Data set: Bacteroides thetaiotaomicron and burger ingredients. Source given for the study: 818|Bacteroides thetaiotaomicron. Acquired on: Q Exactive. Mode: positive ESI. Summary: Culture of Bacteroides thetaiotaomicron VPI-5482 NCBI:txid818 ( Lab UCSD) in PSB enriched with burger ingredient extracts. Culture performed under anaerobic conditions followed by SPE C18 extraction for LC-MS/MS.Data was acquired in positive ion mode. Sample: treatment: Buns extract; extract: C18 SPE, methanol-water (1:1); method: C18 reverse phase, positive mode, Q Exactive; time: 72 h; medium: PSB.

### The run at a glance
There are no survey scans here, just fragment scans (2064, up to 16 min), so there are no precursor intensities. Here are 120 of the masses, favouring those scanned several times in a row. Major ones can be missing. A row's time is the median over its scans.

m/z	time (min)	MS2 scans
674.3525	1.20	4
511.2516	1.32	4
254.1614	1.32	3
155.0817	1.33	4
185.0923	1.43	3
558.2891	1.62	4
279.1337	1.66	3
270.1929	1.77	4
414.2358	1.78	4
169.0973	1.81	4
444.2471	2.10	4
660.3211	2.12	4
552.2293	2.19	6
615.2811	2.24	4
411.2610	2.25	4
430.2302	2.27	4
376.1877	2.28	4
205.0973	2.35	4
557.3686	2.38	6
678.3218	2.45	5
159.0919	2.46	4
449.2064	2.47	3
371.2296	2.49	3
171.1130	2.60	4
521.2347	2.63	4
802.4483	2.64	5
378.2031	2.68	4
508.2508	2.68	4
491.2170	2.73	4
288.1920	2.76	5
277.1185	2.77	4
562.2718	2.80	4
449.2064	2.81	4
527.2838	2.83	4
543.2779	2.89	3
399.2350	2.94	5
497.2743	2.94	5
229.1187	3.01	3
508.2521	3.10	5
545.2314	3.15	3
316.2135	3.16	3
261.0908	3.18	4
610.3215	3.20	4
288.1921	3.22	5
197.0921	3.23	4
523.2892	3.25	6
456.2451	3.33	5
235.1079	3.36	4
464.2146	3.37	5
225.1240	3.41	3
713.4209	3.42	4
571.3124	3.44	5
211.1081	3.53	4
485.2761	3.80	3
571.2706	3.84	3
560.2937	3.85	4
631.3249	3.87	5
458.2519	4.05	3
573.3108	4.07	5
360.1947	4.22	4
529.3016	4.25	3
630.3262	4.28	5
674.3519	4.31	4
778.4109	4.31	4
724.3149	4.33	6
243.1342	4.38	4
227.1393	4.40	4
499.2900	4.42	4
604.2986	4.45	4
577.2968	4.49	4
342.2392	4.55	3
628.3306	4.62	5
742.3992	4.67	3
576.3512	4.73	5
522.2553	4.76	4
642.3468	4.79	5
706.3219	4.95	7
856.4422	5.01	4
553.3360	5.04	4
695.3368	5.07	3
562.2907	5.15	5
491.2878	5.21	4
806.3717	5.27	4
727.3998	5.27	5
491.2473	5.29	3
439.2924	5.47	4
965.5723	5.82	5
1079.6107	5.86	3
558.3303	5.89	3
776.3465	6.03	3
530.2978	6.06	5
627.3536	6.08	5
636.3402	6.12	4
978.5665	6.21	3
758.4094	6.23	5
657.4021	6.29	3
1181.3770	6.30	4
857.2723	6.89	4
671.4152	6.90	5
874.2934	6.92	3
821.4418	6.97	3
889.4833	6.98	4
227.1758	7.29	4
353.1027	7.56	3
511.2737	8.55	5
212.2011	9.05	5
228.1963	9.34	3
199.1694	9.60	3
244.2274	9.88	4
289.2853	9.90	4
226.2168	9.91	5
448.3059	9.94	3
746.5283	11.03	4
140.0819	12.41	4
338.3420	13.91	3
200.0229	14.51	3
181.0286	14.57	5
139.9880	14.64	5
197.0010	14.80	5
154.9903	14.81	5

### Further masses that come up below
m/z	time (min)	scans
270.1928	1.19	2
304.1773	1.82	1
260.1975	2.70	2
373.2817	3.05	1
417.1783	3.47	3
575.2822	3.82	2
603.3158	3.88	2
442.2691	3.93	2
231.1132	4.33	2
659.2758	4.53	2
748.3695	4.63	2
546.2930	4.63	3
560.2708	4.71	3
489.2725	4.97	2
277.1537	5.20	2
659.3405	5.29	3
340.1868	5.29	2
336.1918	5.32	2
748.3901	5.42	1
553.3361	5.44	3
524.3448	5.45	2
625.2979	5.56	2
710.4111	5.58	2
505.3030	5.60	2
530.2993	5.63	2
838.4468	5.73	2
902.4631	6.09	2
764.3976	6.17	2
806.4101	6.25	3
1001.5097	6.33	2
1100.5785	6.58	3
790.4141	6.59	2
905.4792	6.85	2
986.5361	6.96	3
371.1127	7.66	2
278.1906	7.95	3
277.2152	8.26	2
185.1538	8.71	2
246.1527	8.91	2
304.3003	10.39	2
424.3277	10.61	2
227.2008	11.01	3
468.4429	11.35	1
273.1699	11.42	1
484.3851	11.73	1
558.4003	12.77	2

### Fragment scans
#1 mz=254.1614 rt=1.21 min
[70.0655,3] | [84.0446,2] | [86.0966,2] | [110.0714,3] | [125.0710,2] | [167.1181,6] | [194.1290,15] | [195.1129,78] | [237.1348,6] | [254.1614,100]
[M+H]+ of C11H19N5O2; a weak lead is Verpacamide A, NC(N)=NCCCC1NC(=O)C2CCCN2C1=O or something close to it.
Fragment ions:
  254.1614: precursor
  237.1348: C11H17N4O2+
  195.1129: C10H15N2O2+
  194.1290: C10H16N3O+
  167.1181: C9H15N2O+

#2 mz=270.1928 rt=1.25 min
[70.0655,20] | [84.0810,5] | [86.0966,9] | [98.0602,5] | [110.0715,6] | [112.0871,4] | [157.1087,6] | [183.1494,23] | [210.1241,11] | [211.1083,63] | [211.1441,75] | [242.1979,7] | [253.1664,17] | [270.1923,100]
[M+H]+ of C12H23N5O2; a weak lead is cyclo(L-Leu-Arg), CC(C)CC1NC(=O)C(CCCNC(=N)N)NC1=O or something close to it.
Fragment ions:
  270.1923: precursor
  253.1664: C12H21N4O2+
  242.1979: C11H24N5O+
  211.1441: C11H19N2O2+
  210.1241: C10H16N3O2+
  183.1494: C10H19N2O+
  157.1087: C6H13N4O+
  112.0871: C5H10N3+
  110.0715: C5H8N3+
  98.0602: C5H8NO+
  86.0966: C5H12N+
  84.0810: C5H10N+
  70.0655: C4H8N+

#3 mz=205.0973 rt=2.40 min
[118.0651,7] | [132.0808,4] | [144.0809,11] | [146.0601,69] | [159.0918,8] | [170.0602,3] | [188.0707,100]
Tryptophan, C11H12N2O2, [M+H]+, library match (level 2). SMILES NC(Cc1c[nH]c2ccccc12)C(=O)O The spectrum does not separate it from O=C(O)CNCc1c[nH]c2ccccc12.
Fragment ions:
  188.0707: C11H10NO2+
  170.0602: C11H8NO+
  159.0918: C10H11N2+
  146.0601: C9H8NO+
  144.0809: C10H10N+
  132.0808: C9H10N+
  118.0651: C8H8N+

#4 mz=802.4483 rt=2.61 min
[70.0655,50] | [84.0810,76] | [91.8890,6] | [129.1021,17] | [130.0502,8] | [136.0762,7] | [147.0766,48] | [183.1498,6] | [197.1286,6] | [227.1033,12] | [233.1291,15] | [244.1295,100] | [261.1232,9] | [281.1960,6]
[M+H]+ of C38H59N9O10; probably CC(NC(=O)C(N)CCCCN)C(=O)NC(C(=O)N1CCCC1C(=O)NC(Cc1ccc(O)cc1)C(=O)N1CCCC1C(=O)NC(CCC(N)=O)C(=O)O)C(C)C or a near isomer. Likely class: Carboxylic acids and derivatives.
Fragment ions:
  281.1960: C13H29O6+
  261.1232: C14H17N2O3+
  244.1295: C10H18N3O4+
  233.1291: C13H17N2O2+
  197.1286: C10H17N2O2+
  183.1498: C10H19N2O+
  147.0766: C5H11N2O3+
  136.0762: C8H10NO+
  130.0502: C5H8NO3+
  129.1021: C6H13N2O+
  84.0810: C5H10N+
  70.0655: C4H8N+

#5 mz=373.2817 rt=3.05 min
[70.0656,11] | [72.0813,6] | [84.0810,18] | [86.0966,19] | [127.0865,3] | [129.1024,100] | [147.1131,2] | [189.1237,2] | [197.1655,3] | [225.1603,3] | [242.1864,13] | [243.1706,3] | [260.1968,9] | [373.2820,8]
[M+H]+ of C18H36N4O4; a weak lead is Lys-Ile-Leu, CCC(C)C(NC(=O)C(N)CCCCN)C(=O)NC(CC(C)C)C(=O)O or something close to it.
Fragment ions:
  373.2820: precursor
  260.1968: C12H26N3O3+
  242.1864: C12H24N3O2+
  129.1024: C6H13N2O+
  86.0966: C5H12N+
  84.0810: C5H10N+
  72.0813: C4H10N+
  70.0656: C4H8N+

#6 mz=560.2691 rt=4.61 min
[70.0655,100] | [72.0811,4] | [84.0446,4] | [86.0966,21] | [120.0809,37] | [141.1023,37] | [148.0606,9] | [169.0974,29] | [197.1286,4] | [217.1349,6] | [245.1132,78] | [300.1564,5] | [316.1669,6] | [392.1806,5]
[M+H]+ of C27H37N5O8; probably CC(N)C(=O)N1CCCC1C(=O)NC(Cc1ccccc1)C(=O)N1CCCC1C(=O)NC(CCC(=O)O)C(=O)O or a near isomer. Likely class: Polypeptides.
Fragment ions:
  392.1806: C19H26N3O6+
  316.1669: C17H22N3O3+
  300.1564: C13H22N3O5+
  245.1132: C10H17N2O5+
  169.0974: C8H13N2O2+
  148.0606: C5H10NO4+
  141.1023: C7H13N2O+
  120.0809: C8H10N+
  86.0966: C5H12N+
  72.0811: C4H10N+
  70.0655: C4H8N+

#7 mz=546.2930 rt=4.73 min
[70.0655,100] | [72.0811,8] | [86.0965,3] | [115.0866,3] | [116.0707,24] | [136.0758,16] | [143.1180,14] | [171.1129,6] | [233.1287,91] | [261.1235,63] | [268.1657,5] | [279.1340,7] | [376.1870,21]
[M+H]+ of C27H39N5O7; a weak lead is CC(N)C(=O)NC(C(=O)N1CCCC1C(=O)NC(Cc1ccc(O)cc1)C(=O)N1CCCC1C(=O)O)C(C)C or something close to it.
Fragment ions:
  376.1870: C19H26N3O5+
  279.1340: C14H19N2O4+
  268.1657: C13H22N3O3+
  261.1235: C14H17N2O3+
  233.1287: C13H17N2O2+
  171.1129: C8H15N2O2+
  143.1180: C7H15N2O+
  136.0758: C8H10NO+
  116.0707: C5H10NO2+
  72.0811: C4H10N+
  70.0655: C4H8N+

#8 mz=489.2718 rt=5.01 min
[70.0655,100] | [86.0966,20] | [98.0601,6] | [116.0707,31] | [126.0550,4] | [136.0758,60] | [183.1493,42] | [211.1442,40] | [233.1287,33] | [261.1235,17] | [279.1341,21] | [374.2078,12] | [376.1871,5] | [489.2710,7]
[M+H]+ of C25H36N4O6; a weak lead is CC(C)CC(N)C(=O)N1CCCC1C(=O)NC(Cc1ccc(O)cc1)C(=O)N1CCCC1C(=O)O or something close to it.
Fragment ions:
  489.2710: precursor
  376.1871: C19H26N3O5+
  374.2078: C20H28N3O4+
  279.1341: C14H19N2O4+
  261.1235: C14H17N2O3+
  233.1287: C13H17N2O2+
  211.1442: C11H19N2O2+
  183.1493: C10H19N2O+
  136.0758: C8H10NO+
  126.0550: C6H8NO2+
  116.0707: C5H10NO2+
  98.0601: C5H8NO+
  86.0966: C5H12N+
  70.0655: C4H8N+

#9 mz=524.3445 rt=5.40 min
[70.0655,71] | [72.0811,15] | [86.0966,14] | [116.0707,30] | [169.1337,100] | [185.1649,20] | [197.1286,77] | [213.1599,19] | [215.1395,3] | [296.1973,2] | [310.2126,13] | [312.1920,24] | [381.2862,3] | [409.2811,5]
[M+H]+ of C26H45N5O6; a weak lead is CC(C)CC(NC(=O)C(N)C(C)C)C(=O)N1CCCC1C(=O)NC(C(=O)N1CCCC1C(=O)O)C(C)C or something close to it. Likely class: Polypeptides.
Fragment ions:
  409.2811: C21H37N4O4+
  312.1920: C15H26N3O4+
  310.2126: C16H28N3O3+
  213.1599: C11H21N2O2+
  197.1286: C10H17N2O2+
  185.1649: C10H21N2O+
  169.1337: C9H17N2O+
  116.0707: C5H10NO2+
  86.0966: C5H12N+
  72.0811: C4H10N+
  70.0655: C4H8N+

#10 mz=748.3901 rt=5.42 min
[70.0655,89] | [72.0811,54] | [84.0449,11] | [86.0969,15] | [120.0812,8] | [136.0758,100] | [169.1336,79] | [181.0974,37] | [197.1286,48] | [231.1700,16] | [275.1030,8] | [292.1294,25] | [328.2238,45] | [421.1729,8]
[M+H]+ of C35H53N7O11; a weak lead is CC(C)CC(NC(=O)C(NC(=O)C1CCCN1C(=O)C(CCC(=O)O)NC(=O)C(CCC(N)=O)NC(=O)C(N)Cc1ccc(O)cc1)C(C)C)C(=O)O or something close to it.
Fragment ions:
  421.1729: C19H25N4O7+
  292.1294: C14H18N3O4+
  275.1030: C14H15N2O4+
  231.1700: C11H23N2O3+
  197.1286: C10H17N2O2+
  181.0974: C9H13N2O2+
  169.1336: C9H17N2O+
  136.0758: C8H10NO+
  120.0812: C8H10N+
  86.0969: C5H12N+
  84.0449: C4H6NO+
  72.0811: C4H10N+
  70.0655: C4H8N+

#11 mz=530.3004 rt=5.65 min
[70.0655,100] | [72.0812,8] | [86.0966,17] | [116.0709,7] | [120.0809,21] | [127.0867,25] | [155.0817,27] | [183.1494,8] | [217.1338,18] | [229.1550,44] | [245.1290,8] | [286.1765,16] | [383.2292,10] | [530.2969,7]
[M+H]+ of C27H39N5O6; a weak lead is CCC(C)C(NC(=O)C1CCCN1C(=O)CNC(=O)C1CCCN1C(=O)C(N)Cc1ccccc1)C(=O)O or something close to it. Likely class: Polypeptides.
Candidates for C27H39N5O6 [M+H]+, with the chance of each:
  CCC(C)C(NC(=O)C1CCCN1C(=O)CNC(=O)C1CCCN1C(=O)C(N)Cc1ccccc1)C(=O)O, p=0.40
  CC(C)CC(NC(=O)C1CCCN1C(=O)CNC(=O)C1CCCN1C(=O)C(N)Cc1ccccc1)C(=O)O (in silico), p=0.04
  something else, p=0.56
Fragment ions:
  530.2969: precursor
  383.2292: C18H31N4O5+
  286.1765: C13H24N3O4+
  245.1290: C14H17N2O2+
  229.1550: C11H21N2O3+
  217.1338: C13H17N2O+
  183.1494: C10H19N2O+
  155.0817: C7H11N2O2+
  127.0867: C6H11N2O+
  120.0809: C8H10N+
  116.0709: C5H10NO2+
  86.0966: C5H12N+
  72.0812: C4H10N+
  70.0655: C4H8N+

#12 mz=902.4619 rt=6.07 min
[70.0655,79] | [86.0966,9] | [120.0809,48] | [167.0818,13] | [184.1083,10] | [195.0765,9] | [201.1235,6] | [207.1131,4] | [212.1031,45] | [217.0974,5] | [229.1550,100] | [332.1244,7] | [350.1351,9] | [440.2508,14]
[M+H]+ of C42H63N9O13; a weak lead is CCC(C)C(NC(=O)C1CCCN1C(=O)C(CC(N)=O)NC(=O)C1CCCN1C(=O)C(NC(=O)C(CC(=O)O)NC(=O)C(CO)NC(=O)C(N)Cc1ccccc1)C(C)CC)C(=O)O or something close to it.
Candidates for C42H63N9O13 [M+H]+, with the chance of each:
  CCC(C)C(NC(=O)C1CCCN1C(=O)C(CC(N)=O)NC(=O)C1CCCN1C(=O)C(NC(=O)C(CC(=O)O)NC(=O)C(CO)NC(=O)C(N)Cc1ccccc1)C(C)CC)C(=O)O, p=0.28
  CCC(C)C(NC(=O)C(CC(=O)O)NC(=O)C(CO)NC(=O)C(N)Cc1ccccc1)C(=O)N1CCCC1C(=O)NC(CC(N)=O)C(=O)N1CCCC1C(=O)NC(CC(C)C)C(=O)O (in silico), p=0.03
  something else, p=0.69
Fragment ions:
  229.1550: C11H21N2O3+
  217.0974: C12H13N2O2+
  212.1031: C9H14N3O3+
  201.1235: C9H17N2O3+
  195.0765: C9H11N2O3+
  184.1083: C8H14N3O2+
  167.0818: C8H11N2O2+
  120.0809: C8H10N+
  86.0966: C5H12N+
  70.0655: C4H8N+

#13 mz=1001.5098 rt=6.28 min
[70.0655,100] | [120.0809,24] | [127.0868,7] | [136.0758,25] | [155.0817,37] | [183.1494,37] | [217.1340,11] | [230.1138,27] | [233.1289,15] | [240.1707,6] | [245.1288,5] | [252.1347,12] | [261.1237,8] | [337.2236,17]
[M+H]+ of C50H68N10O12; a weak lead is CCC(C)C(NC(=O)C1CCCN1C(=O)CNC(=O)C1CCCN1C(=O)C(Cc1ccccc1)NC(=O)C1CCCN1C(=O)C(N)Cc1ccc(O)cc1)C(=O)N1CCCC1C(=O)NC(CC(N)=O)C(=O)O or something close to it.
Candidates for C50H68N10O12 [M+H]+, with the chance of each:
  CCC(C)C(NC(=O)C1CCCN1C(=O)CNC(=O)C1CCCN1C(=O)C(Cc1ccccc1)NC(=O)C1CCCN1C(=O)C(N)Cc1ccc(O)cc1)C(=O)N1CCCC1C(=O)NC(CC(N)=O)C(=O)O, p=0.41
  something else, p=0.59
Fragment ions:
  261.1237: C14H17N2O3+
  252.1347: C12H18N3O3+
  245.1288: C14H17N2O2+
  240.1707: C12H22N3O2+
  233.1289: C13H17N2O2+
  230.1138: C9H16N3O4+
  217.1340: C13H17N2O+
  183.1494: C10H19N2O+
  155.0817: C7H11N2O2+
  136.0758: C8H10NO+
  127.0868: C6H11N2O+
  120.0809: C8H10N+
  70.0655: C4H8N+

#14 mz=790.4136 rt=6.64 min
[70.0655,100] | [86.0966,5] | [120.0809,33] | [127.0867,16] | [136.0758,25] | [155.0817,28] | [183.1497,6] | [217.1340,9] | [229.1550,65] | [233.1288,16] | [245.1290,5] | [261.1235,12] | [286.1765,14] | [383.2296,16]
[M+H]+ of C41H55N7O9; a weak lead is CCC(C)C(NC(=O)C1CCCN1C(=O)CNC(=O)C1CCCN1C(=O)C(Cc1ccccc1)NC(=O)C1CCCN1C(=O)C(N)Cc1ccc(O)cc1)C(=O)O or something close to it.
Fragment ions:
  261.1235: C14H17N2O3+
  245.1290: C14H17N2O2+
  233.1288: C13H17N2O2+
  229.1550: C11H21N2O3+
  217.1340: C13H17N2O+
  183.1497: C10H19N2O+
  155.0817: C7H11N2O2+
  136.0758: C8H10NO+
  127.0867: C6H11N2O+
  120.0809: C8H10N+
  86.0966: C5H12N+
  70.0655: C4H8N+

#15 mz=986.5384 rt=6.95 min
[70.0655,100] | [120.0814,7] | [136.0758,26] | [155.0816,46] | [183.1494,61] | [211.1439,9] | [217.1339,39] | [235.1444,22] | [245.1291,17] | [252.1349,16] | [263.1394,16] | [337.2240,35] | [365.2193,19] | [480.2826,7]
[M+H]+ of C51H71N9O11; a weak lead is CCC(C)C(NC(=O)C1CCCN1C(=O)CNC(=O)C1CCCN1C(=O)C(Cc1ccccc1)NC(=O)C1CCCN1C(=O)C(Cc1ccc(O)cc1)NC(=O)C(N)C(C)C)C(=O)N1CCCC1C(=O)O or something close to it.
Candidates for C51H71N9O11 [M+H]+, with the chance of each:
  CCC(C)C(NC(=O)C1CCCN1C(=O)CNC(=O)C1CCCN1C(=O)C(Cc1ccccc1)NC(=O)C1CCCN1C(=O)C(Cc1ccc(O)cc1)NC(=O)C(N)C(C)C)C(=O)N1CCCC1C(=O)O, p=0.35
  something else, p=0.65
Fragment ions:
  263.1394: C14H19N2O3+
  252.1349: C12H18N3O3+
  245.1291: C14H17N2O2+
  235.1444: C13H19N2O2+
  217.1339: C13H17N2O+
  211.1439: C11H19N2O2+
  183.1494: C10H19N2O+
  155.0816: C7H11N2O2+
  136.0758: C8H10NO+
  120.0814: C8H10N+
  70.0655: C4H8N+

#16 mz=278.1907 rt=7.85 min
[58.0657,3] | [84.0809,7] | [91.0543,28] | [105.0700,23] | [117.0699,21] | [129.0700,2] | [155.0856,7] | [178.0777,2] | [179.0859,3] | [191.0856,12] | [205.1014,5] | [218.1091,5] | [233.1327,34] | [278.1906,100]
[M+H]+ of Amitriptyline (C20H23N); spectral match. CN(C)CCC=C1c2ccccc2CCc2ccccc21 Stereochemistry is not determined.
Fragment ions:
  278.1906: precursor
  233.1327: C18H17+
  218.1091: C17H14+•
  205.1014: C16H13+ from *C=C1c2ccccc2CCc2ccccc21
  191.0856: C15H11+
  179.0859: C14H11+
  155.0856: C12H11+
  129.0700: C10H9+
  117.0699: C9H9+
  105.0700: C8H9+
  91.0543: C7H7+ benzyl/tropylium
  84.0809: C5H10N+
  58.0657: C3H8N+ dimethyliminium

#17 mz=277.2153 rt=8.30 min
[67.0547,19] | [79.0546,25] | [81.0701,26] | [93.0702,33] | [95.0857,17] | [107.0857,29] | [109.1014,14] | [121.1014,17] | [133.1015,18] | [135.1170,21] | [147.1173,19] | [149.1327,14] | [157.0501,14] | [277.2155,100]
FA 18:4, C18H28O2, [M+H]+ (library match).
Fragment ions:
  277.2155: precursor
  149.1327: C11H17+
  147.1173: C11H15+
  135.1170: C10H15+
  133.1015: C10H13+
  121.1014: C9H13+
  109.1014: C8H13+
  107.0857: C8H11+
  95.0857: C7H11+
  93.0702: C7H9+
  81.0701: C6H9+
  79.0546: C6H7+
  67.0547: C5H7+

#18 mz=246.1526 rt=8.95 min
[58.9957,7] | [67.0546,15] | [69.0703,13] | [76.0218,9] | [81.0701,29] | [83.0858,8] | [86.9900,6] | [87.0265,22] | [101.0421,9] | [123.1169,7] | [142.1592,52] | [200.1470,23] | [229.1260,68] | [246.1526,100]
[M+H]+ of C12H23NO2S, probably 2-octyl-1,3-thiazolidine-4-carboxylic acid, CCCCCCCCC1NC(C(=O)O)CS1.
Candidates for C12H23NO2S [M+H]+, with the chance of each:
  2-octyl-1,3-thiazolidine-4-carboxylic acid, CCCCCCCCC1NC(C(=O)O)CS1, p=0.70
  something else, p=0.30
Fragment ions:
  246.1526: precursor
  229.1260: C12H21O2S+
  200.1470: C11H22NS+
  142.1592: C9H20N+
  123.1169: C9H15+
  101.0421: C5H9S+
  87.0265: C4H7S+
  86.9900: C3H3OS+
  83.0858: C6H11+
  81.0701: C6H9+
  76.0218: C2H6NS+
  69.0703: C5H9+
  67.0546: C5H7+
  58.9957: C2H3S+

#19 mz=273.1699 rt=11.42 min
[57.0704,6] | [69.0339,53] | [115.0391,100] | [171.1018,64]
Tentatively dibutyl oxolane-2,5-dicarboxylate, CCCCOC(=O)C1CCC(C(=O)OCCCC)O1 (C14H24O5, [M+H]+).
Candidates for C14H24O5 [M+H]+, with the chance of each:
  dibutyl oxolane-2,5-dicarboxylate, CCCCOC(=O)C1CCC(C(=O)OCCCC)O1, p=0.55
  bis(2-methylpropyl) oxolane-2,5-dicarboxylate, CC(C)COC(=O)C1CCC(C(=O)OCC(C)C)O1, p=0.06
  something else, p=0.39
Fragment ions:
  171.1018: C9H15O3+
  115.0391: C5H7O3+
  69.0339: C4H5O+
  57.0704: C4H9+

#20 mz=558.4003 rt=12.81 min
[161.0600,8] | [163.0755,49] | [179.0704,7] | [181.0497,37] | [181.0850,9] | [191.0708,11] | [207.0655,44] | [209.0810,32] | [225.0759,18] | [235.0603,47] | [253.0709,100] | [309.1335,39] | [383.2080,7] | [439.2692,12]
[M+NH4]+ of C30H52O8; a weak lead is tetrapentyl cyclohexane-1,2,4,5-tetracarboxylate, CCCCCOC(=O)C1CC(C(=O)OCCCCC)C(C(=O)OCCCCC)CC1C(=O)OCCCCC or something close to it. Likely class: Carboxylic acids and derivatives.
Fragment ions:
  253.0709: C12H13O6+
  235.0603: C12H11O5+
  225.0759: C11H13O5+
  209.0810: C11H13O4+
  207.0655: C11H11O4+
  191.0708: C11H11O3+
  181.0497: C9H9O4+
  179.0704: C10H11O3+
  163.0755: C10H11O2+
  161.0600: C10H9O2+

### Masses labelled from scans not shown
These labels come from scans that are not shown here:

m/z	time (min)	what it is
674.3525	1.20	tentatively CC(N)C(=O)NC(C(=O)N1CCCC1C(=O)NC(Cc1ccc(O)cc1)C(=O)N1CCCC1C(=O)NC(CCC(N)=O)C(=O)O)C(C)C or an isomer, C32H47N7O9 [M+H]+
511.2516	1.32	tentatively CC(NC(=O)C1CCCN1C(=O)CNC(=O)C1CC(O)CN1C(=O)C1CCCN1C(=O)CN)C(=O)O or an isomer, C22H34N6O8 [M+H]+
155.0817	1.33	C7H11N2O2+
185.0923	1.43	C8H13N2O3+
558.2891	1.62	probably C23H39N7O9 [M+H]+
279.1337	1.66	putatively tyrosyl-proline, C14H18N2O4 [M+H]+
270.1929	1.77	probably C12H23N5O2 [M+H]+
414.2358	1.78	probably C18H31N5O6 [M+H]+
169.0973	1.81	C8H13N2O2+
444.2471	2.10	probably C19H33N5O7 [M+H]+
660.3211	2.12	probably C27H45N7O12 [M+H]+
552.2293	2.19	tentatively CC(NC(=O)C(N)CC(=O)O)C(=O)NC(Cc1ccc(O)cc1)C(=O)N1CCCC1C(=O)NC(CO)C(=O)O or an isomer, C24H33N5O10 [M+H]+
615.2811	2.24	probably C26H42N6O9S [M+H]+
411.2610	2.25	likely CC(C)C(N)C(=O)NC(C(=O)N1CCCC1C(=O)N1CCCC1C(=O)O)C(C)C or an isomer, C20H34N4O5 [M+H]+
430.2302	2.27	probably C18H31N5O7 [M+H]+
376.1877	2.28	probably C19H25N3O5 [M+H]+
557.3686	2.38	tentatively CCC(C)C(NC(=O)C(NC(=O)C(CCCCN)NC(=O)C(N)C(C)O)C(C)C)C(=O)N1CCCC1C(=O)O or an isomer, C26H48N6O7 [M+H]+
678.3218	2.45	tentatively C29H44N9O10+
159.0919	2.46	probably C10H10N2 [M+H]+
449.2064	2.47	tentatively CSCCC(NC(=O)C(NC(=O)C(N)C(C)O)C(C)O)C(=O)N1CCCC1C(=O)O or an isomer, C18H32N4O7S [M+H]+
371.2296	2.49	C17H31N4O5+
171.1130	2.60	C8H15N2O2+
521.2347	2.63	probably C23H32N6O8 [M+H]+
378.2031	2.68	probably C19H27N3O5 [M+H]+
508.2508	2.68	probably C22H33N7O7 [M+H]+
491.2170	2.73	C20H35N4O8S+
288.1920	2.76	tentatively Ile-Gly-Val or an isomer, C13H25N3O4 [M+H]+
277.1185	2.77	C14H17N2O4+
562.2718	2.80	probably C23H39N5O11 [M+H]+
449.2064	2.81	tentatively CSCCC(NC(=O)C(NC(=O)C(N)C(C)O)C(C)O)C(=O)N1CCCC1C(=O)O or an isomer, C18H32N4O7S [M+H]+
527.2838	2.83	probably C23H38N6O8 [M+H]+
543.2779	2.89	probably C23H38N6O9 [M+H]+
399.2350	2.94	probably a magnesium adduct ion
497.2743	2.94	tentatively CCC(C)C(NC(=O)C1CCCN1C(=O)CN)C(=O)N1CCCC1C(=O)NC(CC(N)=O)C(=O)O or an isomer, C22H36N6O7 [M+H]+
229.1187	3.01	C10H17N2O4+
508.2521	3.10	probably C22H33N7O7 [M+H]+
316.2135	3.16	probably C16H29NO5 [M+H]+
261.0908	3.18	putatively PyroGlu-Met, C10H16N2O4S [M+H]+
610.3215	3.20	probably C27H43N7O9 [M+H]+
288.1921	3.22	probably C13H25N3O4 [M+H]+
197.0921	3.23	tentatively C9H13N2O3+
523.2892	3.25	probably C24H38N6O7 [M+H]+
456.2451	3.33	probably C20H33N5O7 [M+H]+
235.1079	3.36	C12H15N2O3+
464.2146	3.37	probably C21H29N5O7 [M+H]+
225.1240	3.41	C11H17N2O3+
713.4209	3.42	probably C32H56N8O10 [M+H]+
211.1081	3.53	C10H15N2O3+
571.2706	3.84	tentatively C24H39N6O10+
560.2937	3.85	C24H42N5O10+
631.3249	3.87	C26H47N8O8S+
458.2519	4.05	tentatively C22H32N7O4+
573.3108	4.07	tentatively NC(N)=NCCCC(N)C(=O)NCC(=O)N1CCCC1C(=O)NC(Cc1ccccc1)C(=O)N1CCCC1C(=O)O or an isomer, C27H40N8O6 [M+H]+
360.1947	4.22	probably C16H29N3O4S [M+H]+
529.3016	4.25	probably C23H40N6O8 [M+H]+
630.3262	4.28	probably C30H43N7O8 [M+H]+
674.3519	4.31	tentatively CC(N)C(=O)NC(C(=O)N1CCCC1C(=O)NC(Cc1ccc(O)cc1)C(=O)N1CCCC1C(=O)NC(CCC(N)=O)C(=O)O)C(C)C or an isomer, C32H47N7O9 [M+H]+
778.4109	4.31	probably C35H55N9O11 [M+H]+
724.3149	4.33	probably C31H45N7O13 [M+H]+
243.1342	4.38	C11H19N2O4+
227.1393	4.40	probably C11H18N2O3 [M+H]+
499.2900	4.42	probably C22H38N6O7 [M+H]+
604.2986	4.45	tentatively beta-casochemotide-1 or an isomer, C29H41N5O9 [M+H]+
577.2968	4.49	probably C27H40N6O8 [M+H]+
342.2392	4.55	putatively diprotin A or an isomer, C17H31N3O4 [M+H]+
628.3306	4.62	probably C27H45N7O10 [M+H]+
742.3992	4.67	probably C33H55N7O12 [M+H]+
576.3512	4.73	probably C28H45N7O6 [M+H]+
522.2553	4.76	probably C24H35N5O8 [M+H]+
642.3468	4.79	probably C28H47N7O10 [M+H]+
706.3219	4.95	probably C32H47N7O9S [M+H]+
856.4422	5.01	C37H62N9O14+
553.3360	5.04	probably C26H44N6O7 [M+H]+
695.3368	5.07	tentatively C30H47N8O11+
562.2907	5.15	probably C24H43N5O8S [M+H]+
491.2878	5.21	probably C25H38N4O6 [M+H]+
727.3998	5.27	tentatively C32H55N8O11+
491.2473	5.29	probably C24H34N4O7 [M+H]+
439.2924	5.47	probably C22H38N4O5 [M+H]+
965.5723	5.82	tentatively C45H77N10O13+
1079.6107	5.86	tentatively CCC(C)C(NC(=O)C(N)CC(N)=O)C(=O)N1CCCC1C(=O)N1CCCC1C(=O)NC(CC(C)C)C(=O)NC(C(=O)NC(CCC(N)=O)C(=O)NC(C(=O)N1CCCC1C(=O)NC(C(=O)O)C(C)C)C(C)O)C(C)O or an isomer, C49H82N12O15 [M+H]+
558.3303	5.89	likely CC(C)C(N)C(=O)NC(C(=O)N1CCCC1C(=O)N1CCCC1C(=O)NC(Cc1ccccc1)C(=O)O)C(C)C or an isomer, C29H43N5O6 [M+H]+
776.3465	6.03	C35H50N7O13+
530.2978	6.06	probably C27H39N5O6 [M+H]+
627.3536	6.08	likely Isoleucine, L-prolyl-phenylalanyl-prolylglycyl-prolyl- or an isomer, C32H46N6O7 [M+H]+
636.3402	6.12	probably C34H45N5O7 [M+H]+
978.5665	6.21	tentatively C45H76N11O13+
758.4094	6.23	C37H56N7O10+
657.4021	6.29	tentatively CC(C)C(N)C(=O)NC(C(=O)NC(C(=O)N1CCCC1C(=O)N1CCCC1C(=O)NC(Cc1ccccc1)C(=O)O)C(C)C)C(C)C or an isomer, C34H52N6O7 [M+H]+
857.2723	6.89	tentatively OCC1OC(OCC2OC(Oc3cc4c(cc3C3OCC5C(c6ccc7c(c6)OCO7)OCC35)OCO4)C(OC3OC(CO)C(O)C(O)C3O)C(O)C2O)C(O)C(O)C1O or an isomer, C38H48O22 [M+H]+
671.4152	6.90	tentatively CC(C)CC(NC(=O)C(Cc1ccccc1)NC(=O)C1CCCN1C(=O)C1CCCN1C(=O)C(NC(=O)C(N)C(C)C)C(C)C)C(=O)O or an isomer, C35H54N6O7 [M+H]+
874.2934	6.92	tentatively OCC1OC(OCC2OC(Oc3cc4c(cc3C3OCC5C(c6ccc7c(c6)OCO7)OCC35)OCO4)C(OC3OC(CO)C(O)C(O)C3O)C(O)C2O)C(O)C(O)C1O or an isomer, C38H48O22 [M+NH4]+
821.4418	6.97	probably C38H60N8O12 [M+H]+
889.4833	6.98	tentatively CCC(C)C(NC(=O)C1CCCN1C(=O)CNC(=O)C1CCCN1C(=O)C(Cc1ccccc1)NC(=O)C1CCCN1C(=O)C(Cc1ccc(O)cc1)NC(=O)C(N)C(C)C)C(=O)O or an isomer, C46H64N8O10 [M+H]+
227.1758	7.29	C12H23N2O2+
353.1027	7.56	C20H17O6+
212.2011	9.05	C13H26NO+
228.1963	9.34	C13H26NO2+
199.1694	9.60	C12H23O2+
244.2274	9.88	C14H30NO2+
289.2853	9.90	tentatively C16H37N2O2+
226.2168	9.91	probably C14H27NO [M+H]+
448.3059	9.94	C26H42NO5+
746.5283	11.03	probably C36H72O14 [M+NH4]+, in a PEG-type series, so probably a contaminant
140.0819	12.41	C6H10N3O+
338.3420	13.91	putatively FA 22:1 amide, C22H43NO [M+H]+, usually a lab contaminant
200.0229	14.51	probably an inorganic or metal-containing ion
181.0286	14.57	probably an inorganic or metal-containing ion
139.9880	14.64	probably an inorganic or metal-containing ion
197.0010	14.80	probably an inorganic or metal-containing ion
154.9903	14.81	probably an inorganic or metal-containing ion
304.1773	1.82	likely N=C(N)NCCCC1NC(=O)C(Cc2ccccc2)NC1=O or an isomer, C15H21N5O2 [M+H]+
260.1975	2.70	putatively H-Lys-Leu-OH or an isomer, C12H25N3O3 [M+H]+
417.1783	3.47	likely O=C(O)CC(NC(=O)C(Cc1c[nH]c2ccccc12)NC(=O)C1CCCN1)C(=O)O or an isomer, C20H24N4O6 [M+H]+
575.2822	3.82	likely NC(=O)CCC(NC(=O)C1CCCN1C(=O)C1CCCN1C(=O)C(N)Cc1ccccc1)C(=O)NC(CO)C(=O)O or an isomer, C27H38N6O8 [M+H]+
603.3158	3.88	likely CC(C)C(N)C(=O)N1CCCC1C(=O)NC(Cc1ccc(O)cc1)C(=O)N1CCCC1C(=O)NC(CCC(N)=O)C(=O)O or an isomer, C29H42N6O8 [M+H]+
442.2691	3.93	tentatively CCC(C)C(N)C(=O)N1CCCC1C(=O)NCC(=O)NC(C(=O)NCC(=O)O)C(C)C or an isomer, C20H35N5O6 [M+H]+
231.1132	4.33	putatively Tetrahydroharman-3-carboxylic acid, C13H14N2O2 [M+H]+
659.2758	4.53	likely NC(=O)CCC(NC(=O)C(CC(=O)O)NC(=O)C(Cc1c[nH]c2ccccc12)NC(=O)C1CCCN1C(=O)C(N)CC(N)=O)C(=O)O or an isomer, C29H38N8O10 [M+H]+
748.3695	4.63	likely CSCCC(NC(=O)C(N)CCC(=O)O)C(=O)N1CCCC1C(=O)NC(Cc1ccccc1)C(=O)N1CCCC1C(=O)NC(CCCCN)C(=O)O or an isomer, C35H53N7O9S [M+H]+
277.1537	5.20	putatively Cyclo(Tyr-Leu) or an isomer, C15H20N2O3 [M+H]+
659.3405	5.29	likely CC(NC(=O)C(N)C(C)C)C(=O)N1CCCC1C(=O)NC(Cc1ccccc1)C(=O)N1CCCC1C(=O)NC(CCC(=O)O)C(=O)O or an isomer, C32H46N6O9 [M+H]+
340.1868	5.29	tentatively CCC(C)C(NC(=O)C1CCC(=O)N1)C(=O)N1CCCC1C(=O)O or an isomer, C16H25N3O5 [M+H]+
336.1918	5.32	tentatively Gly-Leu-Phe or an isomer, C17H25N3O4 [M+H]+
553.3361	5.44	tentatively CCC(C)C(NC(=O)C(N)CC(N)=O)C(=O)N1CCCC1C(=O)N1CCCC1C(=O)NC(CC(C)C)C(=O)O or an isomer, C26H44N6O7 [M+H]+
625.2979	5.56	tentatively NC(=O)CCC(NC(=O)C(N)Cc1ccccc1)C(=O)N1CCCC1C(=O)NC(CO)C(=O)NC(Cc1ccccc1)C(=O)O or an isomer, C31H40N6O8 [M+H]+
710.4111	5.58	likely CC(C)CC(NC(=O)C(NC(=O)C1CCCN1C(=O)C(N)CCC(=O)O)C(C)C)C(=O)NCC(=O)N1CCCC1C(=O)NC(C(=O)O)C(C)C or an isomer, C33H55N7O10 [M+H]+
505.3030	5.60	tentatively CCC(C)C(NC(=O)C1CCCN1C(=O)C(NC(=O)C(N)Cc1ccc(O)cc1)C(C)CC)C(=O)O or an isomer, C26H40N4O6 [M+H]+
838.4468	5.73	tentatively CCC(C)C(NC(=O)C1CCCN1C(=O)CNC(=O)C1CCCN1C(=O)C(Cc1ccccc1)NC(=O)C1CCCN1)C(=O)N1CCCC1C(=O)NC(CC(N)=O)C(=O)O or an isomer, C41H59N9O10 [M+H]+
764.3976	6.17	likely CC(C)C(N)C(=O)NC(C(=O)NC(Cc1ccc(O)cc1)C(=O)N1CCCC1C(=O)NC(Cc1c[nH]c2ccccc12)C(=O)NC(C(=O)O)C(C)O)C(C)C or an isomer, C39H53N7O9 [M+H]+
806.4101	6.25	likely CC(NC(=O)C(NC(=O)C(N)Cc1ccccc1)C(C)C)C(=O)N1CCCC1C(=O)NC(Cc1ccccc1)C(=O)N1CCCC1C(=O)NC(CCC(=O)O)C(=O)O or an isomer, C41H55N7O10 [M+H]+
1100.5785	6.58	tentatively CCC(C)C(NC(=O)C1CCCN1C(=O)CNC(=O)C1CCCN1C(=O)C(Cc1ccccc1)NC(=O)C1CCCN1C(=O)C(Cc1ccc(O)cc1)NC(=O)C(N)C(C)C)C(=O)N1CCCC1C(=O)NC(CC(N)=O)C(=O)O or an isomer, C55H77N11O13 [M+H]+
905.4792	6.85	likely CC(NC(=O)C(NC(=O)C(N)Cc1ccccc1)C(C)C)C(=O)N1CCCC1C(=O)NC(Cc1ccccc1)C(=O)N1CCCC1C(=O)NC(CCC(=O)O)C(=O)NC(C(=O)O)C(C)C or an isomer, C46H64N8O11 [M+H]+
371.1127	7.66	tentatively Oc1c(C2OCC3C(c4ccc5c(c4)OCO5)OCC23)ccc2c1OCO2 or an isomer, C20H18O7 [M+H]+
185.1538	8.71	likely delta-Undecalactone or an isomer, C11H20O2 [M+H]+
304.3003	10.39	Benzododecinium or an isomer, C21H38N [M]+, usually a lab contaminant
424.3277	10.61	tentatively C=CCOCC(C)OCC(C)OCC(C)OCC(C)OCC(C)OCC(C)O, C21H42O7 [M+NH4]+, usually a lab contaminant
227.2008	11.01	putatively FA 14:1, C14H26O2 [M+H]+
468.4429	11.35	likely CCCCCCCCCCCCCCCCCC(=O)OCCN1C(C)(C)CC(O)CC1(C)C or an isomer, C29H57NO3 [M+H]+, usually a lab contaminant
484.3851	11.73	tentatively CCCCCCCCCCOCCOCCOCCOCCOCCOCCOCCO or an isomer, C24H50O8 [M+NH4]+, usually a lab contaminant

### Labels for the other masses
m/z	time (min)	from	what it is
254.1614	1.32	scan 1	tentatively Verpacamide A or an isomer, C11H19N5O2 [M+H]+
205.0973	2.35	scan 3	putatively Tryptophan or an isomer, C11H12N2O2 [M+H]+
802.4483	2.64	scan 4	likely CC(NC(=O)C(N)CCCCN)C(=O)NC(C(=O)N1CCCC1C(=O)NC(Cc1ccc(O)cc1)C(=O)N1CCCC1C(=O)NC(CCC(N)=O)C(=O)O)C(C)C or an isomer, C38H59N9O10 [M+H]+
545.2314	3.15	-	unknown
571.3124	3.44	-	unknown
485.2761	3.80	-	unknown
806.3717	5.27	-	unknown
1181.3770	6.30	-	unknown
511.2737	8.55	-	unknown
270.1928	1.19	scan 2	tentatively cyclo(L-Leu-Arg) or an isomer, C12H23N5O2 [M+H]+
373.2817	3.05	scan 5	tentatively Lys-Ile-Leu or an isomer, C18H36N4O4 [M+H]+
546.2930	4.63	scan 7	tentatively CC(N)C(=O)NC(C(=O)N1CCCC1C(=O)NC(Cc1ccc(O)cc1)C(=O)N1CCCC1C(=O)O)C(C)C or an isomer, C27H39N5O7 [M+H]+
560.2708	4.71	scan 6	likely CC(N)C(=O)N1CCCC1C(=O)NC(Cc1ccccc1)C(=O)N1CCCC1C(=O)NC(CCC(=O)O)C(=O)O or an isomer, C27H37N5O8 [M+H]+
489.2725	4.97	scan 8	tentatively CC(C)CC(N)C(=O)N1CCCC1C(=O)NC(Cc1ccc(O)cc1)C(=O)N1CCCC1C(=O)O or an isomer, C25H36N4O6 [M+H]+
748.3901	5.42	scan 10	tentatively CC(C)CC(NC(=O)C(NC(=O)C1CCCN1C(=O)C(CCC(=O)O)NC(=O)C(CCC(N)=O)NC(=O)C(N)Cc1ccc(O)cc1)C(C)C)C(=O)O or an isomer, C35H53N7O11 [M+H]+
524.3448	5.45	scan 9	tentatively CC(C)CC(NC(=O)C(N)C(C)C)C(=O)N1CCCC1C(=O)NC(C(=O)N1CCCC1C(=O)O)C(C)C or an isomer, C26H45N5O6 [M+H]+
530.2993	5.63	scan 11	tentatively CCC(C)C(NC(=O)C1CCCN1C(=O)CNC(=O)C1CCCN1C(=O)C(N)Cc1ccccc1)C(=O)O or an isomer, C27H39N5O6 [M+H]+
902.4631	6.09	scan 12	tentatively CCC(C)C(NC(=O)C1CCCN1C(=O)C(CC(N)=O)NC(=O)C1CCCN1C(=O)C(NC(=O)C(CC(=O)O)NC(=O)C(CO)NC(=O)C(N)Cc1ccccc1)C(C)CC)C(=O)O or an isomer, C42H63N9O13 [M+H]+
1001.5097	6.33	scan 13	tentatively CCC(C)C(NC(=O)C1CCCN1C(=O)CNC(=O)C1CCCN1C(=O)C(Cc1ccccc1)NC(=O)C1CCCN1C(=O)C(N)Cc1ccc(O)cc1)C(=O)N1CCCC1C(=O)NC(CC(N)=O)C(=O)O or an isomer, C50H68N10O12 [M+H]+
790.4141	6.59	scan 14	tentatively CCC(C)C(NC(=O)C1CCCN1C(=O)CNC(=O)C1CCCN1C(=O)C(Cc1ccccc1)NC(=O)C1CCCN1C(=O)C(N)Cc1ccc(O)cc1)C(=O)O or an isomer, C41H55N7O9 [M+H]+
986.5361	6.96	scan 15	tentatively CCC(C)C(NC(=O)C1CCCN1C(=O)CNC(=O)C1CCCN1C(=O)C(Cc1ccccc1)NC(=O)C1CCCN1C(=O)C(Cc1ccc(O)cc1)NC(=O)C(N)C(C)C)C(=O)N1CCCC1C(=O)O or an isomer, C51H71N9O11 [M+H]+
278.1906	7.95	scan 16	putatively Amitriptyline, C20H23N [M+H]+
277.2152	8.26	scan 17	putatively FA 18:4, C18H28O2 [M+H]+
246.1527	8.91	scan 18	likely 2-octyl-1,3-thiazolidine-4-carboxylic acid, C12H23NO2S [M+H]+
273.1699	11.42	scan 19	tentatively dibutyl oxolane-2,5-dicarboxylate, C14H24O5 [M+H]+
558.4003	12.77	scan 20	tentatively tetrapentyl cyclohexane-1,2,4,5-tetracarboxylate or an isomer, C30H52O8 [M+NH4]+, usually a lab contaminant

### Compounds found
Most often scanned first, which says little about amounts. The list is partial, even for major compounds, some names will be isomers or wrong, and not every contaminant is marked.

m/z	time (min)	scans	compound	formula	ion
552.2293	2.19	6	tentatively CC(NC(=O)C(N)CC(=O)O)C(=O)NC(Cc1ccc(O)cc1)C(=O)N1CCCC1C(=O)NC(CO)C(=O)O or an isomer	C24H33N5O10	[M+H]+
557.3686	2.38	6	tentatively CCC(C)C(NC(=O)C(NC(=O)C(CCCCN)NC(=O)C(N)C(C)O)C(C)C)C(=O)N1CCCC1C(=O)O or an isomer	C26H48N6O7	[M+H]+
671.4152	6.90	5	tentatively CC(C)CC(NC(=O)C(Cc1ccccc1)NC(=O)C1CCCN1C(=O)C1CCCN1C(=O)C(NC(=O)C(N)C(C)C)C(C)C)C(=O)O or an isomer	C35H54N6O7	[M+H]+
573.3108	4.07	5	tentatively NC(N)=NCCCC(N)C(=O)NCC(=O)N1CCCC1C(=O)NC(Cc1ccccc1)C(=O)N1CCCC1C(=O)O or an isomer	C27H40N8O6	[M+H]+
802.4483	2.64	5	likely CC(NC(=O)C(N)CCCCN)C(=O)NC(C(=O)N1CCCC1C(=O)NC(Cc1ccc(O)cc1)C(=O)N1CCCC1C(=O)NC(CCC(N)=O)C(=O)O)C(C)C or an isomer	C38H59N9O10	[M+H]+
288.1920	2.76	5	tentatively Ile-Gly-Val or an isomer	C13H25N3O4	[M+H]+
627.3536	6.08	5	likely Isoleucine, L-prolyl-phenylalanyl-prolylglycyl-prolyl- or an isomer	C32H46N6O7	[M+H]+
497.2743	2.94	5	tentatively CCC(C)C(NC(=O)C1CCCN1C(=O)CN)C(=O)N1CCCC1C(=O)NC(CC(N)=O)C(=O)O or an isomer	C22H36N6O7	[M+H]+
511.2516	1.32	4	tentatively CC(NC(=O)C1CCCN1C(=O)CNC(=O)C1CC(O)CN1C(=O)C1CCCN1C(=O)CN)C(=O)O or an isomer	C22H34N6O8	[M+H]+
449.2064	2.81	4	tentatively CSCCC(NC(=O)C(NC(=O)C(N)C(C)O)C(C)O)C(=O)N1CCCC1C(=O)O or an isomer	C18H32N4O7S	[M+H]+
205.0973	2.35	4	putatively Tryptophan or an isomer	C11H12N2O2	[M+H]+
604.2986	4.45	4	tentatively beta-casochemotide-1 or an isomer	C29H41N5O9	[M+H]+
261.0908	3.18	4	putatively PyroGlu-Met	C10H16N2O4S	[M+H]+
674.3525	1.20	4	tentatively CC(N)C(=O)NC(C(=O)N1CCCC1C(=O)NC(Cc1ccc(O)cc1)C(=O)N1CCCC1C(=O)NC(CCC(N)=O)C(=O)O)C(C)C or an isomer	C32H47N7O9	[M+H]+
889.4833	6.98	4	tentatively CCC(C)C(NC(=O)C1CCCN1C(=O)CNC(=O)C1CCCN1C(=O)C(Cc1ccccc1)NC(=O)C1CCCN1C(=O)C(Cc1ccc(O)cc1)NC(=O)C(N)C(C)C)C(=O)O or an isomer	C46H64N8O10	[M+H]+
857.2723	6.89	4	tentatively OCC1OC(OCC2OC(Oc3cc4c(cc3C3OCC5C(c6ccc7c(c6)OCO7)OCC35)OCO4)C(OC3OC(CO)C(O)C(O)C3O)C(O)C2O)C(O)C(O)C1O or an isomer	C38H48O22	[M+H]+
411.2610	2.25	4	likely CC(C)C(N)C(=O)NC(C(=O)N1CCCC1C(=O)N1CCCC1C(=O)O)C(C)C or an isomer	C20H34N4O5	[M+H]+
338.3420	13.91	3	putatively FA 22:1 amide, usually a lab contaminant	C22H43NO	[M+H]+
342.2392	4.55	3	putatively diprotin A or an isomer	C17H31N3O4	[M+H]+
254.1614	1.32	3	tentatively Verpacamide A or an isomer	C11H19N5O2	[M+H]+
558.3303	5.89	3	likely CC(C)C(N)C(=O)NC(C(=O)N1CCCC1C(=O)N1CCCC1C(=O)NC(Cc1ccccc1)C(=O)O)C(C)C or an isomer	C29H43N5O6	[M+H]+
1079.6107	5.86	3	tentatively CCC(C)C(NC(=O)C(N)CC(N)=O)C(=O)N1CCCC1C(=O)N1CCCC1C(=O)NC(CC(C)C)C(=O)NC(C(=O)NC(CCC(N)=O)C(=O)NC(C(=O)N1CCCC1C(=O)NC(C(=O)O)C(C)C)C(C)O)C(C)O or an isomer	C49H82N12O15	[M+H]+
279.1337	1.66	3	putatively tyrosyl-proline	C14H18N2O4	[M+H]+
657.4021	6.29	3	tentatively CC(C)C(N)C(=O)NC(C(=O)NC(C(=O)N1CCCC1C(=O)N1CCCC1C(=O)NC(Cc1ccccc1)C(=O)O)C(C)C)C(C)C or an isomer	C34H52N6O7	[M+H]+
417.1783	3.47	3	likely O=C(O)CC(NC(=O)C(Cc1c[nH]c2ccccc12)NC(=O)C1CCCN1)C(=O)O or an isomer	C20H24N4O6	[M+H]+
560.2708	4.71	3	likely CC(N)C(=O)N1CCCC1C(=O)NC(Cc1ccccc1)C(=O)N1CCCC1C(=O)NC(CCC(=O)O)C(=O)O or an isomer	C27H37N5O8	[M+H]+
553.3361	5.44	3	tentatively CCC(C)C(NC(=O)C(N)CC(N)=O)C(=O)N1CCCC1C(=O)N1CCCC1C(=O)NC(CC(C)C)C(=O)O or an isomer	C26H44N6O7	[M+H]+
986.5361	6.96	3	tentatively CCC(C)C(NC(=O)C1CCCN1C(=O)CNC(=O)C1CCCN1C(=O)C(Cc1ccccc1)NC(=O)C1CCCN1C(=O)C(Cc1ccc(O)cc1)NC(=O)C(N)C(C)C)C(=O)N1CCCC1C(=O)O or an isomer	C51H71N9O11	[M+H]+
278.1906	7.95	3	putatively Amitriptyline	C20H23N	[M+H]+
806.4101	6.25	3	likely CC(NC(=O)C(NC(=O)C(N)Cc1ccccc1)C(C)C)C(=O)N1CCCC1C(=O)NC(Cc1ccccc1)C(=O)N1CCCC1C(=O)NC(CCC(=O)O)C(=O)O or an isomer	C41H55N7O10	[M+H]+
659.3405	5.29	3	likely CC(NC(=O)C(N)C(C)C)C(=O)N1CCCC1C(=O)NC(Cc1ccccc1)C(=O)N1CCCC1C(=O)NC(CCC(=O)O)C(=O)O or an isomer	C32H46N6O9	[M+H]+
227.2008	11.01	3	putatively FA 14:1	C14H26O2	[M+H]+
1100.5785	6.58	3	tentatively CCC(C)C(NC(=O)C1CCCN1C(=O)CNC(=O)C1CCCN1C(=O)C(Cc1ccccc1)NC(=O)C1CCCN1C(=O)C(Cc1ccc(O)cc1)NC(=O)C(N)C(C)C)C(=O)N1CCCC1C(=O)NC(CC(N)=O)C(=O)O or an isomer	C55H77N11O13	[M+H]+
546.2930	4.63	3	tentatively CC(N)C(=O)NC(C(=O)N1CCCC1C(=O)NC(Cc1ccc(O)cc1)C(=O)N1CCCC1C(=O)O)C(C)C or an isomer	C27H39N5O7	[M+H]+
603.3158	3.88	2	likely CC(C)C(N)C(=O)N1CCCC1C(=O)NC(Cc1ccc(O)cc1)C(=O)N1CCCC1C(=O)NC(CCC(N)=O)C(=O)O or an isomer	C29H42N6O8	[M+H]+
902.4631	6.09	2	tentatively CCC(C)C(NC(=O)C1CCCN1C(=O)C(CC(N)=O)NC(=O)C1CCCN1C(=O)C(NC(=O)C(CC(=O)O)NC(=O)C(CO)NC(=O)C(N)Cc1ccccc1)C(C)CC)C(=O)O or an isomer	C42H63N9O13	[M+H]+
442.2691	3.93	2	tentatively CCC(C)C(N)C(=O)N1CCCC1C(=O)NCC(=O)NC(C(=O)NCC(=O)O)C(C)C or an isomer	C20H35N5O6	[M+H]+
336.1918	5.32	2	tentatively Gly-Leu-Phe or an isomer	C17H25N3O4	[M+H]+
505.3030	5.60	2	tentatively CCC(C)C(NC(=O)C1CCCN1C(=O)C(NC(=O)C(N)Cc1ccc(O)cc1)C(C)CC)C(=O)O or an isomer	C26H40N4O6	[M+H]+
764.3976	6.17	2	likely CC(C)C(N)C(=O)NC(C(=O)NC(Cc1ccc(O)cc1)C(=O)N1CCCC1C(=O)NC(Cc1c[nH]c2ccccc12)C(=O)NC(C(=O)O)C(C)O)C(C)C or an isomer	C39H53N7O9	[M+H]+
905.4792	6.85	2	likely CC(NC(=O)C(NC(=O)C(N)Cc1ccccc1)C(C)C)C(=O)N1CCCC1C(=O)NC(Cc1ccccc1)C(=O)N1CCCC1C(=O)NC(CCC(=O)O)C(=O)NC(C(=O)O)C(C)C or an isomer	C46H64N8O11	[M+H]+
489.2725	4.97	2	tentatively CC(C)CC(N)C(=O)N1CCCC1C(=O)NC(Cc1ccc(O)cc1)C(=O)N1CCCC1C(=O)O or an isomer	C25H36N4O6	[M+H]+
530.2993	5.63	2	tentatively CCC(C)C(NC(=O)C1CCCN1C(=O)CNC(=O)C1CCCN1C(=O)C(N)Cc1ccccc1)C(=O)O or an isomer	C27H39N5O6	[M+H]+
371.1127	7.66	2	tentatively Oc1c(C2OCC3C(c4ccc5c(c4)OCO5)OCC23)ccc2c1OCO2 or an isomer	C20H18O7	[M+H]+
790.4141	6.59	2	tentatively CCC(C)C(NC(=O)C1CCCN1C(=O)CNC(=O)C1CCCN1C(=O)C(Cc1ccccc1)NC(=O)C1CCCN1C(=O)C(N)Cc1ccc(O)cc1)C(=O)O or an isomer	C41H55N7O9	[M+H]+
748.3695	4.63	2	likely CSCCC(NC(=O)C(N)CCC(=O)O)C(=O)N1CCCC1C(=O)NC(Cc1ccccc1)C(=O)N1CCCC1C(=O)NC(CCCCN)C(=O)O or an isomer	C35H53N7O9S	[M+H]+
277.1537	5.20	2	putatively Cyclo(Tyr-Leu) or an isomer	C15H20N2O3	[M+H]+
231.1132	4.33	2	putatively Tetrahydroharman-3-carboxylic acid	C13H14N2O2	[M+H]+
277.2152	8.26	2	putatively FA 18:4	C18H28O2	[M+H]+
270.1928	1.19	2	tentatively cyclo(L-Leu-Arg) or an isomer	C12H23N5O2	[M+H]+
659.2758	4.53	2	likely NC(=O)CCC(NC(=O)C(CC(=O)O)NC(=O)C(Cc1c[nH]c2ccccc12)NC(=O)C1CCCN1C(=O)C(N)CC(N)=O)C(=O)O or an isomer	C29H38N8O10	[M+H]+
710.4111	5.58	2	likely CC(C)CC(NC(=O)C(NC(=O)C1CCCN1C(=O)C(N)CCC(=O)O)C(C)C)C(=O)NCC(=O)N1CCCC1C(=O)NC(C(=O)O)C(C)C or an isomer	C33H55N7O10	[M+H]+
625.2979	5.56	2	tentatively NC(=O)CCC(NC(=O)C(N)Cc1ccccc1)C(=O)N1CCCC1C(=O)NC(CO)C(=O)NC(Cc1ccccc1)C(=O)O or an isomer	C31H40N6O8	[M+H]+
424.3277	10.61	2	tentatively C=CCOCC(C)OCC(C)OCC(C)OCC(C)OCC(C)OCC(C)O, usually a lab contaminant	C21H42O7	[M+NH4]+
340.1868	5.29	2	tentatively CCC(C)C(NC(=O)C1CCC(=O)N1)C(=O)N1CCCC1C(=O)O or an isomer	C16H25N3O5	[M+H]+
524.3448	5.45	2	tentatively CC(C)CC(NC(=O)C(N)C(C)C)C(=O)N1CCCC1C(=O)NC(C(=O)N1CCCC1C(=O)O)C(C)C or an isomer	C26H45N5O6	[M+H]+
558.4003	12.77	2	tentatively tetrapentyl cyclohexane-1,2,4,5-tetracarboxylate or an isomer, usually a lab contaminant	C30H52O8	[M+NH4]+
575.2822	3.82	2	likely NC(=O)CCC(NC(=O)C1CCCN1C(=O)C1CCCN1C(=O)C(N)Cc1ccccc1)C(=O)NC(CO)C(=O)O or an isomer	C27H38N6O8	[M+H]+
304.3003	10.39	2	Benzododecinium or an isomer, usually a lab contaminant	C21H38N	[M]+
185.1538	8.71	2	likely delta-Undecalactone or an isomer	C11H20O2	[M+H]+
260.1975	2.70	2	putatively H-Lys-Leu-OH or an isomer	C12H25N3O3	[M+H]+
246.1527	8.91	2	likely 2-octyl-1,3-thiazolidine-4-carboxylic acid	C12H23NO2S	[M+H]+
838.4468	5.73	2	tentatively CCC(C)C(NC(=O)C1CCCN1C(=O)CNC(=O)C1CCCN1C(=O)C(Cc1ccccc1)NC(=O)C1CCCN1)C(=O)N1CCCC1C(=O)NC(CC(N)=O)C(=O)O or an isomer	C41H59N9O10	[M+H]+
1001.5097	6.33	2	tentatively CCC(C)C(NC(=O)C1CCCN1C(=O)CNC(=O)C1CCCN1C(=O)C(Cc1ccccc1)NC(=O)C1CCCN1C(=O)C(N)Cc1ccc(O)cc1)C(=O)N1CCCC1C(=O)NC(CC(N)=O)C(=O)O or an isomer	C50H68N10O12	[M+H]+
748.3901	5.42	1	tentatively CC(C)CC(NC(=O)C(NC(=O)C1CCCN1C(=O)C(CCC(=O)O)NC(=O)C(CCC(N)=O)NC(=O)C(N)Cc1ccc(O)cc1)C(C)C)C(=O)O or an isomer	C35H53N7O11	[M+H]+
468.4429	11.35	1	likely CCCCCCCCCCCCCCCCCC(=O)OCCN1C(C)(C)CC(O)CC1(C)C or an isomer, usually a lab contaminant	C29H57NO3	[M+H]+
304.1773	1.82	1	likely N=C(N)NCCCC1NC(=O)C(Cc2ccccc2)NC1=O or an isomer	C15H21N5O2	[M+H]+
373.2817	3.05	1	tentatively Lys-Ile-Leu or an isomer	C18H36N4O4	[M+H]+
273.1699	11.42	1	tentatively dibutyl oxolane-2,5-dicarboxylate	C14H24O5	[M+H]+
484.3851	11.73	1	tentatively CCCCCCCCCCOCCOCCOCCOCCOCCOCCOCCO or an isomer, usually a lab contaminant	C24H50O8	[M+NH4]+